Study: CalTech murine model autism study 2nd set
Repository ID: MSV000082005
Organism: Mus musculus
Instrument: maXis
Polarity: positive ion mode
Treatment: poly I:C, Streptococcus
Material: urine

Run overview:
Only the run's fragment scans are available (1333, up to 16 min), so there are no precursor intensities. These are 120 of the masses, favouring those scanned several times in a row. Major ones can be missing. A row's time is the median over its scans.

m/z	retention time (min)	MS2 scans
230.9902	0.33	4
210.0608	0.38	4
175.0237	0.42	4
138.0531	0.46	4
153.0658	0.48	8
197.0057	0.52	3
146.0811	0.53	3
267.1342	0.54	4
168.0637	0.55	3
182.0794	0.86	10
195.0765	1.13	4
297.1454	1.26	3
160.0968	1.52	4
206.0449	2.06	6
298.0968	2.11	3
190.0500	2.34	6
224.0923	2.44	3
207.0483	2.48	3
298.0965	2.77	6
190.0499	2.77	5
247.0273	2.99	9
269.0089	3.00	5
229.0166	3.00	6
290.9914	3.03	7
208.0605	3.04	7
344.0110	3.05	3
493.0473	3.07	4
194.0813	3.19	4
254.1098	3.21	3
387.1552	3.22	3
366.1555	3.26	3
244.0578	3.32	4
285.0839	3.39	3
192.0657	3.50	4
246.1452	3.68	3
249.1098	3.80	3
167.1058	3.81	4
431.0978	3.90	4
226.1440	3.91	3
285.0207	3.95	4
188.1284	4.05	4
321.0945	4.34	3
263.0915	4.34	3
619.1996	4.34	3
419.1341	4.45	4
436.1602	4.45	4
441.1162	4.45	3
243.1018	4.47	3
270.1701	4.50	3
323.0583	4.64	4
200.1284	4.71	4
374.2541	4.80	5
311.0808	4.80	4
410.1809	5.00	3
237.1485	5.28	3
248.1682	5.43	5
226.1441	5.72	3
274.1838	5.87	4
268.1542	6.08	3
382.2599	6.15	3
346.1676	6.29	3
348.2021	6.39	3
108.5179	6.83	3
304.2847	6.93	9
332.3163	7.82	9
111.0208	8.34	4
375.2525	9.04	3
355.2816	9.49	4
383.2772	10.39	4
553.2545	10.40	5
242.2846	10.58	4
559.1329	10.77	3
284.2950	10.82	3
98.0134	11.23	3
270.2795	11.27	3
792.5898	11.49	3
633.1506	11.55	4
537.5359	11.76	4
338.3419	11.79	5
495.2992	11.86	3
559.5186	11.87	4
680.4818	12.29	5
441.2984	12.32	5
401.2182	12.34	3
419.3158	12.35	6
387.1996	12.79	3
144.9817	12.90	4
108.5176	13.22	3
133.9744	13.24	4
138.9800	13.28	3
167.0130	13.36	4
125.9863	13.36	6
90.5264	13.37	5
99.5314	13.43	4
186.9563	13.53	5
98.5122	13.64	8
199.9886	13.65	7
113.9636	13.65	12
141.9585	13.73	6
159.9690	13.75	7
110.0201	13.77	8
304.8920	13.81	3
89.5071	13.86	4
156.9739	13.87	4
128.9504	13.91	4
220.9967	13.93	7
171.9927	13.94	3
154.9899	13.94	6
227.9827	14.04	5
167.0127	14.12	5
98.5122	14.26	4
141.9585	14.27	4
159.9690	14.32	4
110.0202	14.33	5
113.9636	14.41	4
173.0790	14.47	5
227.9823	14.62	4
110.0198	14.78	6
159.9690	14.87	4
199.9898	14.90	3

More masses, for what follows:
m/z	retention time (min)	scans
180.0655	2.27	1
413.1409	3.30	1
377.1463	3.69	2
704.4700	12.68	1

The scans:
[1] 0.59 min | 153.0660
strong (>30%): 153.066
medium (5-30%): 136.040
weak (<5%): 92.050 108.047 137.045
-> Ion C7H9N2O2+, likely [M+H]+ of C7H8N2O2; structure open.
Annotated peaks: 92.050 C6H6N+ (CH3NO2 lost); 136.040 C7H6NO2+ (NH3 lost); 153.066 C7H9N2O2+ (precursor)
Possible structures for C7H8N2O2 [M+H]+ (probability): N1-Methyl-4-pyridone-3-carboxamide, Cn1ccc(=O)c(C(N)=O)c1, p=32%; something else, p=68%

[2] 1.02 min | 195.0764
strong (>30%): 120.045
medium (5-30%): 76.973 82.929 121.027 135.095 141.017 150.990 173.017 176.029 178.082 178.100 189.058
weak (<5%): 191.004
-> [M+H]+ of C9H10N2O3; a weak lead is 4-Aminohippuric acid, Nc1ccc(C(=O)NCC(=O)O)cc1 or something close to it.
Annotated peaks: 120.045 C7H6NO+ (C2H5NO2 lost)
Possible structures for C9H10N2O3 [M+H]+ (probability): 4-Aminohippuric acid, Nc1ccc(C(=O)NCC(=O)O)cc1, p=44%; 4-pyridylacetylglycine, O=C(O)CNC(=O)Cc1ccncc1, p=5%; something else, p=51%

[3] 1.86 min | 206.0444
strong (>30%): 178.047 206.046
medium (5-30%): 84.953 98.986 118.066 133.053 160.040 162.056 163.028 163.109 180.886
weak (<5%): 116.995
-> Ion C10H8NO4+, likely [M+H]+ of C10H7NO4; structure open.

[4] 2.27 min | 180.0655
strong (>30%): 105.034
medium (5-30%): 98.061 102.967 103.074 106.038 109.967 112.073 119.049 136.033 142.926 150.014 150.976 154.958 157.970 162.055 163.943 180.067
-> [M+H]+ of C9H9NO3, probably Hippuric acid, O=C(O)CNC(=O)c1ccccc1. Likely class: Benzene and substituted derivatives. This scan alone may not settle the call.
Annotated peaks: 98.061 C5H8NO+ (C4H2O2 lost); 105.034 C7H5O+ benzoyl; 119.049 C8H7O+ (CH3NO2 lost); 162.055 C9H8NO2+ (H2O lost); 180.067 C9H10NO3+ (precursor)
Possible structures for C9H9NO3 [M+H]+ (probability): Hippuric acid, O=C(O)CNC(=O)c1ccccc1, p=83%; something else, p=17%

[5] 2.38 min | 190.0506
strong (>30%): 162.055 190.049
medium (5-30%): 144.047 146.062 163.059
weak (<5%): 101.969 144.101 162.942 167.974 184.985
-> Ion C10H8NO3+, likely [M+H]+ of C10H7NO3; structure open. Likely class: Quinolines and derivatives.
Annotated peaks: 162.055 C9H8NO2+ (CO lost); 190.049 C10H8NO3+ (precursor)

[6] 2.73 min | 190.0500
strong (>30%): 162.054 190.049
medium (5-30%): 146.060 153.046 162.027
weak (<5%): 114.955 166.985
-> Ion C10H8NO3+, likely [M+H]+ of C10H7NO3; structure open.
Annotated peaks: 146.060 C9H8NO+ (CO2 lost); 162.054 C9H8NO2+ (CO lost); 190.049 C10H8NO3+ (precursor)
Possible structures for C10H7NO3 [M+H]+ (probability): Kynurenic acid, O=C(O)c1cc(=O)c2ccccc2[nH]1, p=45%; 2,8b-dihydro-1aH-oxireno[2,3-a][3]benzazepine-3,4-dione, O=C1NC2OC2c2ccccc2C1=O, p=6%; 7,9-dihydro-[1,4]dioxino[2,3-e]indol-8-one, O=C1Cc2c(ccc3c2OC=CO3)N1, p=4%; something else, p=45%

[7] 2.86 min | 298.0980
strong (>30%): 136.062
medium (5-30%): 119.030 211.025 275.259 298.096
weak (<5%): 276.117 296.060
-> [M+H]+ of C11H15N5O3S; a weak lead is 5'-methylthioadenosine, CSCC1OC(n2cnc3c(N)ncnc32)C(O)C1O or something close to it. Likely class: 5'-deoxyribonucleosides.
Annotated peaks: 136.062 C5H6N5+; 298.096 C11H16N5O3S+ (precursor)
Possible structures for C11H15N5O3S [M+H]+ (probability): 5'-methylthioadenosine, CSCC1OC(n2cnc3c(N)ncnc32)C(O)C1O, p=44%; CSC1C(O)C(CO)OC1n1cnc2c(N)ncnc21, p=6%; CC1(n2cnc3c(N)ncnc32)OC(CO)C(O)C1S, p=3%; something else, p=47%

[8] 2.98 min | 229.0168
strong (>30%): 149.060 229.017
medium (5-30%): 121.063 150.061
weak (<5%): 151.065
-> [M+H-H2O]+ of C9H10O6S; a weak lead is 3-(3-Hydroxyphenyl)propionic acid sulfate, O=C(O)CCc1cccc(OS(=O)(=O)O)c1 or something close to it. This ion alone may not settle the call.
Annotated peaks: 149.060 C9H9O2+ (SO3 lost); 229.017 C9H9O5S+ (precursor)

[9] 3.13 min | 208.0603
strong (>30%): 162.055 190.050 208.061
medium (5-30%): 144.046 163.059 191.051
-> Ion C10H10NO4+, likely [M+H]+ of C10H9NO4; structure open.
Annotated peaks: 144.046 C9H6NO+ (CH2O2 + H2O lost); 162.055 C9H8NO2+ (CH2O2 lost); 190.050 C10H8NO3+ (H2O lost); 208.061 C10H10NO4+ (precursor)
Possible structures for C10H9NO4 [M+H]+ (probability): 2-(6-hydroxy-2-oxo-1,3-dihydroindol-3-yl)acetic acid, O=C(O)CC1C(=O)Nc2cc(O)ccc21, p=8%; 2-(7-hydroxy-2-oxo-1,3-dihydroindol-3-yl)acetic acid, O=C(O)CC1C(=O)Nc2c(O)cccc21, p=7%; 2-(5-hydroxy-2-oxo-1,3-dihydroindol-3-yl)acetic acid, O=C(O)CC1C(=O)Nc2ccc(O)cc21 (in silico), p=5%; something else, p=80%

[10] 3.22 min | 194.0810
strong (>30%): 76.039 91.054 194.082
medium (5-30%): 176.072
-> [M+H]+, C10H11NO3, O=C(O)CNC(=O)Cc1ccccc1, Phenylacetylglycine [level 2]. Compound class: Organic acids and derivatives / Carboxylic acids and derivatives.
Annotated peaks: 76.039 C2H6NO2+; 91.054 C7H7+ benzyl/tropylium; 176.072 C10H10NO2+ (H2O lost); 194.082 C10H12NO3+ (precursor)

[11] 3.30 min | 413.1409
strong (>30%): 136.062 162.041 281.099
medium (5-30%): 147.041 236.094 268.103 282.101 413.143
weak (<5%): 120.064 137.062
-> Level 3: C15H20N6O8 | [M+H]+ | N6-Threonylcarbamoyladenosine or isomer | CC(O)C(NC(=O)Nc1ncnc2c1ncn2C1OC(CO)C(O)C1O)C(=O)O. Class: Nucleosides, nucleotides, and analogues / Purine nucleosides.
Annotated peaks: 162.041 C6H4N5O+; 413.143 C15H21N6O8+ (precursor)

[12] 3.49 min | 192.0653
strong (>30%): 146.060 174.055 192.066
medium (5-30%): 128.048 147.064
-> [M+H]+ of C10H9NO3; a weak lead is (2-oxo-2,3-dihydro-1H-indol-3-yl)acetic acid, O=C(O)CC1C(O)=Nc2ccccc21 or something close to it. Likely class: Indoles and derivatives.
Annotated peaks: 128.048 C9H6N+ (CH2O2 + H2O lost); 146.060 C9H8NO+ (CH2O2 lost); 174.055 C10H8NO2+ (H2O lost); 192.066 C10H10NO3+ (precursor)
Possible structures for C10H9NO3 [M+H]+ (probability): (2-oxo-2,3-dihydro-1H-indol-3-yl)acetic acid, O=C(O)CC1C(O)=Nc2ccccc21, p=39%; 4-hydroxy-1,2-dihydroquinoline-2-carboxylic acid, O=C(O)C1C=C(O)c2ccccc2N1, p=3%; something else, p=58%

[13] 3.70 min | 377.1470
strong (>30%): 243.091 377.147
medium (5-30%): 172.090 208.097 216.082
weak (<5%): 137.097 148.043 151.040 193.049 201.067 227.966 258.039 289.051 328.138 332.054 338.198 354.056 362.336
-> Tentatively Riboflavin, Cc1cc2nc3c(=O)[nH]c(=O)nc-3n(CC(O)C(O)C(O)CO)c2cc1C (C17H20N4O6, [M+H]+). Likely class: Pteridines and derivatives.
Annotated peaks: 137.097 C9H13O+; 151.040 C8H7O3+; 193.049 C10H9O4+; 201.067 C11H9N2O2+; 208.097 C11H14NO3+; 216.082 C16H10N+; 243.091 C14H13NO3+•; 258.039 C13H8NO5+; 377.147 C17H21N4O6+ (precursor)
Possible structures for C17H20N4O6 [M+H]+ (probability): Riboflavin, Cc1cc2nc3c(=O)[nH]c(=O)nc-3n(CC(O)C(O)C(O)CO)c2cc1C, p=56%; Cc1ccc2c(nc3c(=O)[nH]c(=O)nc-3n2CC(O)C(O)C(O)CO)c1C, p=7%; Cc1cc2nc3[nH]c(=O)n(CC(O)C(O)C(O)CO)c(=O)c3nc2cc1C, p=5%; something else, p=32%

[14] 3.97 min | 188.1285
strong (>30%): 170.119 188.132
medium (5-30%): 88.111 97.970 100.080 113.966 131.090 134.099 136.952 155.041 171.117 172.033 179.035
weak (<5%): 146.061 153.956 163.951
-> Ion C9H18NO3+, likely [M+H]+ of C9H17NO3; structure open.
Annotated peaks: 88.111 C5H14N+; 170.119 C9H16NO2+ (H2O lost)

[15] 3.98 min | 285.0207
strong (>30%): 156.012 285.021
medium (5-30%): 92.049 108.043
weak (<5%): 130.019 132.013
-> Sulfachloropyridazine, Nc1ccc(S(=O)(=O)Nc2ccc(Cl)nn2)cc1 or a close isomer (C10H9ClN4O2S, [M+H]+). Likely class: Benzene and substituted derivatives.
Annotated peaks: 92.049 C6H6N+; 108.043 C4H4N4+•; 156.012 C6H6NO2S+; 285.021 C10H10ClN4O2S+ (precursor)
Possible structures for C10H9ClN4O2S [M+H]+ (probability): Sulfachloropyridazine, Nc1ccc(S(=O)(=O)Nc2ccc(Cl)nn2)cc1, p=44%; Sulfaclozine, Nc1ccc(S(=O)(=O)Nc2cncc(Cl)n2)cc1, p=4%; something else, p=52%

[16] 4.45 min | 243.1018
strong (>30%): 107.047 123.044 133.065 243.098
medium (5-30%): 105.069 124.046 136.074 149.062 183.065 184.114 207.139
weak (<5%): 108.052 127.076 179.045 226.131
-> [M+H]+ of Equol (C15H14O3); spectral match. Oc1ccc(C2COc3cc(O)ccc3C2)cc1. Compound class: Phenylpropanoids and polyketides / Isoflavonoids.
Annotated peaks: 123.044 C7H7O2+; 133.065 C9H9O+

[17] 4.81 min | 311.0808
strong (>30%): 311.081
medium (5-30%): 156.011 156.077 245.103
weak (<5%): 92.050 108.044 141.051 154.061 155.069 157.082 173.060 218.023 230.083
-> Neutral formula C12H14N4O4S ([M+H]+); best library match Sulfadimethoxine, SMILES COc1cc(NS(=O)(=O)c2ccc(N)cc2)nc(OC)n1. Could also be Sulfadoxine (COc1ncnc(NS(=O)(=O)c2ccc(N)cc2)c1OC). Compound class: Benzenoids / Benzene and substituted derivatives.
Annotated peaks: 92.050 C6H6N+; 108.044 C6H6NO+; 154.061 C6H8N3O2+; 156.011 C6H6NO2S+; 156.077 C6H10N3O2+; 218.023 C6H8N3O4S+ (C6H7N lost); 245.103 C12H13N4O2+ (H2O2S lost); 311.081 C12H15N4O4S+ (precursor)

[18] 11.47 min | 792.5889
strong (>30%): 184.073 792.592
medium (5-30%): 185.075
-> [M+H]+ of PC O-38:6, C46H82NO7P (rule-based lipid annotation).
Annotated peaks: 184.073 C5H15NO4P+; 792.592 C46H83NO7P+ (precursor)

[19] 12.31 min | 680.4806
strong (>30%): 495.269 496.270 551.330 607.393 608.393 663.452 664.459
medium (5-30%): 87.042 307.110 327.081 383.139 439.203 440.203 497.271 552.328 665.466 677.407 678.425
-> [M+NH4]+ of C42H63O4P; probably Tris(2,4-di-tert-butylphenyl)phosphate, CC(C)(C)c1ccc(OP(=O)(Oc2ccc(C(C)(C)C)cc2C(C)(C)C)Oc2ccc(C(C)(C)C)cc2C(C)(C)C)c(C(C)(C)C)c1 or a near isomer. Likely class: Organic phosphoric acids and derivatives.
Annotated peaks: 307.110 C16H20O4P+; 383.139 C22H24O4P+; 439.203 C26H32O4P+; 495.269 C30H40O4P+; 551.330 C34H48O4P+; 552.328 C33H47NO4P+; 607.393 C38H56O4P+ (C4H11N lost); 663.452 C42H64O4P+ (NH3 lost); 664.459 C42H65O4P+•
Possible structures for C42H63O4P [M+NH4]+ (probability): Tris(2,4-di-tert-butylphenyl)phosphate, CC(C)(C)c1ccc(OP(=O)(Oc2ccc(C(C)(C)C)cc2C(C)(C)C)Oc2ccc(C(C)(C)C)cc2C(C)(C)C)c(C(C)(C)C)c1, p=38%; something else, p=62%

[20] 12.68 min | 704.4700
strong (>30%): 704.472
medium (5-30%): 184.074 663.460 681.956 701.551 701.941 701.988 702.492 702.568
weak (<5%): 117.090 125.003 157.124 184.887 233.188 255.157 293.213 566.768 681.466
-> [M+H]+ of PC O-32:8, C40H66NO7P (rule-based lipid annotation).
Annotated peaks: 117.090 C6H13O2+; 184.074 C5H15NO4P+; 293.213 C18H29O3+; 663.460 C38H66NO6P+•; 704.472 C40H67NO7P+ (precursor)

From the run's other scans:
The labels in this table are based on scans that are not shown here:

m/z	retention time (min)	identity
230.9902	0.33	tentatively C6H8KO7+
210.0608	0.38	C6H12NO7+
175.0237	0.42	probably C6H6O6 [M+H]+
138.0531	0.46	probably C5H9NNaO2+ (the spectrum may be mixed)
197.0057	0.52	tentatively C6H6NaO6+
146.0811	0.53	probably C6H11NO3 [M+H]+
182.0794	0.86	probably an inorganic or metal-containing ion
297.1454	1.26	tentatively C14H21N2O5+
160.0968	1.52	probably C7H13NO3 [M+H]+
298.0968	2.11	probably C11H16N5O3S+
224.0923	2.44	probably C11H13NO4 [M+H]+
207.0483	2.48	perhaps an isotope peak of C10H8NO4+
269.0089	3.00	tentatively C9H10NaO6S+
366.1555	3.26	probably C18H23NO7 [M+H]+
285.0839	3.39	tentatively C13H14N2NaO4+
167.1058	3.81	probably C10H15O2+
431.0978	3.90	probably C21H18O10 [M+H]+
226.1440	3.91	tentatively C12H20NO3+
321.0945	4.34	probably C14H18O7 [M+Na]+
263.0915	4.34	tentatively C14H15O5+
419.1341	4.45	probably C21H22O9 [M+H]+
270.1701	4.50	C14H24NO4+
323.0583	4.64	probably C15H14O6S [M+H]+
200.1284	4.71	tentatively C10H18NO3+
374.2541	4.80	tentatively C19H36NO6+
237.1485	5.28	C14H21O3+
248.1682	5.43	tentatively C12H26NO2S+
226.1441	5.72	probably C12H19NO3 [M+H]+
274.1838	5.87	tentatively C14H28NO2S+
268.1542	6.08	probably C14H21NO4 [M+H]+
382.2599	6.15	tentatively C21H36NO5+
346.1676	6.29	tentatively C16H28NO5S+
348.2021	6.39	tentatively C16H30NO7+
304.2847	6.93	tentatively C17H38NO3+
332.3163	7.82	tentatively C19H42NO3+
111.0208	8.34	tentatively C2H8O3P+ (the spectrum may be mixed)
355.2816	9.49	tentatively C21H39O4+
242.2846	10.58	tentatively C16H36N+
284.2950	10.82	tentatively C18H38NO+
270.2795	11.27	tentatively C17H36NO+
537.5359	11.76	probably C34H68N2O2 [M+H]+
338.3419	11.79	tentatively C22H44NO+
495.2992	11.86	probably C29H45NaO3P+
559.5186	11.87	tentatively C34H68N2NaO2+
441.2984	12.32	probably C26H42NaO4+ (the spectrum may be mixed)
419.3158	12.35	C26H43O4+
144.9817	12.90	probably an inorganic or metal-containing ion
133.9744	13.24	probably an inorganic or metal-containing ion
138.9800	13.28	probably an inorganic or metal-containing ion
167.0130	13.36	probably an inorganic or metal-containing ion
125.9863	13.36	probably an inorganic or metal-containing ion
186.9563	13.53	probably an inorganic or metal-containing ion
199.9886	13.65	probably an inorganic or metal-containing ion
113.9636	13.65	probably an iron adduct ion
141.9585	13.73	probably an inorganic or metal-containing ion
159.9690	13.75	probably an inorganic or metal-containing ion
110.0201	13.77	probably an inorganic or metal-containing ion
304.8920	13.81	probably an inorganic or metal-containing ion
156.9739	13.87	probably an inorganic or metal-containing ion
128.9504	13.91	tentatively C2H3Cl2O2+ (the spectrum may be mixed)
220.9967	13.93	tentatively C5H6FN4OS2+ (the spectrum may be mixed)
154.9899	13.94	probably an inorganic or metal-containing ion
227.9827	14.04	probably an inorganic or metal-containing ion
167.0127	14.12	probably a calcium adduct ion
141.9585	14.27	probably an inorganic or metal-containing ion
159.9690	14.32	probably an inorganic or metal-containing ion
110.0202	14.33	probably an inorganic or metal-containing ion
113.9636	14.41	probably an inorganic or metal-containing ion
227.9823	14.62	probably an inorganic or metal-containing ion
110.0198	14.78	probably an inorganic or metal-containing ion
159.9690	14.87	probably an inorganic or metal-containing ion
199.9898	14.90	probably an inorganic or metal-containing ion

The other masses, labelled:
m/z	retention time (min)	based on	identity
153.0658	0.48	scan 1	probably C7H8N2O2 [M+H]+
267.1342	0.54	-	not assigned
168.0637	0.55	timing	probably [M+Na]+ of the molecule that gives 146.0811 (C6H11NO3)
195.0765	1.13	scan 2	tentatively 4-Aminohippuric acid or an isomer, C9H10N2O3 [M+H]+
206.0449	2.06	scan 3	probably C10H7NO4 [M+H]+
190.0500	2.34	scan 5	probably C10H7NO3 [M+H]+
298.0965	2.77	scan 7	tentatively 5'-methylthioadenosine or an isomer, C11H15N5O3S [M+H]+
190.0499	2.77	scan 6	probably C10H7NO3 [M+H]+
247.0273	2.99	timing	probably [M+H]+ of the molecule that gives 229.0166 (tentatively 3-(3-Hydroxyphenyl)propionic acid sulfate or an isomer)
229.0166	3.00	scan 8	tentatively 3-(3-Hydroxyphenyl)propionic acid sulfate or an isomer, C9H10O6S [M+H-H2O]+
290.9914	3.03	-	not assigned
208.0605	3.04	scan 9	probably C10H9NO4 [M+H]+
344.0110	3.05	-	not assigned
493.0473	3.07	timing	probably [2M+H]+ of the molecule that gives 229.0166 (tentatively 3-(3-Hydroxyphenyl)propionic acid sulfate or an isomer)
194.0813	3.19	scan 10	putatively Phenylacetylglycine, C10H11NO3 [M+H]+
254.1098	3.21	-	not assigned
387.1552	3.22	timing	probably [2M+H]+ of the molecule that gives 194.0813 (putatively Phenylacetylglycine)
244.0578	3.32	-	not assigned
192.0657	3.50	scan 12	tentatively (2-oxo-2,3-dihydro-1H-indol-3-yl)acetic acid or an isomer, C10H9NO3 [M+H]+
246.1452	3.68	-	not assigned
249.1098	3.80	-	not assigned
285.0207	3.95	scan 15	Sulfachloropyridazine or an isomer, C10H9ClN4O2S [M+H]+, often an added standard
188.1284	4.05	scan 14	probably C9H17NO3 [M+H]+
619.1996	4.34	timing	probably [2M+Na]+ of the molecule that gives 321.0945 (C14H18O7)
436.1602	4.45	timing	probably [M+NH4]+ of the molecule that gives 419.1341 (C21H22O9)
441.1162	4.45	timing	probably [M+Na]+ of the molecule that gives 419.1341 (C21H22O9)
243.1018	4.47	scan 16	putatively Equol, C15H14O3 [M+H]+
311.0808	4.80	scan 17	putatively Sulfadimethoxine or an isomer, C12H14N4O4S [M+H]+, often an added standard
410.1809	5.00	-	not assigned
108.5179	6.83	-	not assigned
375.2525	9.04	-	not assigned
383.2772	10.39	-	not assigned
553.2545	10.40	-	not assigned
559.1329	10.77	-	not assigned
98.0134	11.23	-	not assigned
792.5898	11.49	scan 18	PC O-38:6, C46H82NO7P [M+H]+
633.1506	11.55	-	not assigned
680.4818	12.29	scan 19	likely Tris(2,4-di-tert-butylphenyl)phosphate or an isomer, C42H63O4P [M+NH4]+, usually a lab contaminant
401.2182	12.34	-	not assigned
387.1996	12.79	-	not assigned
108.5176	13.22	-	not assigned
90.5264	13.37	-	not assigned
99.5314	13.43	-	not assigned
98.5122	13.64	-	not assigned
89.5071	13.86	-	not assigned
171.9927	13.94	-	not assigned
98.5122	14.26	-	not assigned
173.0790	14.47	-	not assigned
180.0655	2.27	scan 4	likely Hippuric acid, C9H9NO3 [M+H]+
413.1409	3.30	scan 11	tentatively N6-Threonylcarbamoyladenosine or an isomer, C15H20N6O8 [M+H]+
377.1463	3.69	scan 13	tentatively Riboflavin, C17H20N4O6 [M+H]+
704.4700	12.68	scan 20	PC O-32:8, C40H66NO7P [M+H]+

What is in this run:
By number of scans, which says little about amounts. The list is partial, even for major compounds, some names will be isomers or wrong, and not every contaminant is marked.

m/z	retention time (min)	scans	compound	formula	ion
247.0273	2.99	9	tentatively 3-(3-Hydroxyphenyl)propionic acid sulfate or an isomer	C9H10O6S	probably [M+H]+
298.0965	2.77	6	tentatively 5'-methylthioadenosine or an isomer	C11H15N5O3S	[M+H]+
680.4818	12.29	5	likely Tris(2,4-di-tert-butylphenyl)phosphate or an isomer, usually a lab contaminant	C42H63O4P	[M+NH4]+
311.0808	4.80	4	putatively Sulfadimethoxine or an isomer, often an added standard	C12H14N4O4S	[M+H]+
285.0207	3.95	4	Sulfachloropyridazine or an isomer, often an added standard	C10H9ClN4O2S	[M+H]+
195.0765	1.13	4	tentatively 4-Aminohippuric acid or an isomer	C9H10N2O3	[M+H]+
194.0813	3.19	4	putatively Phenylacetylglycine	C10H11NO3	[M+H]+
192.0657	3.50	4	tentatively (2-oxo-2,3-dihydro-1H-indol-3-yl)acetic acid or an isomer	C10H9NO3	[M+H]+
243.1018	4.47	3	putatively Equol	C15H14O3	[M+H]+
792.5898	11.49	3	PC O-38:6	C46H82NO7P	[M+H]+
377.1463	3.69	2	tentatively Riboflavin	C17H20N4O6	[M+H]+
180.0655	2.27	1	likely Hippuric acid	C9H9NO3	[M+H]+
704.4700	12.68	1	PC O-32:8	C40H66NO7P	[M+H]+
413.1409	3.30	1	tentatively N6-Threonylcarbamoyladenosine or an isomer	C15H20N6O8	[M+H]+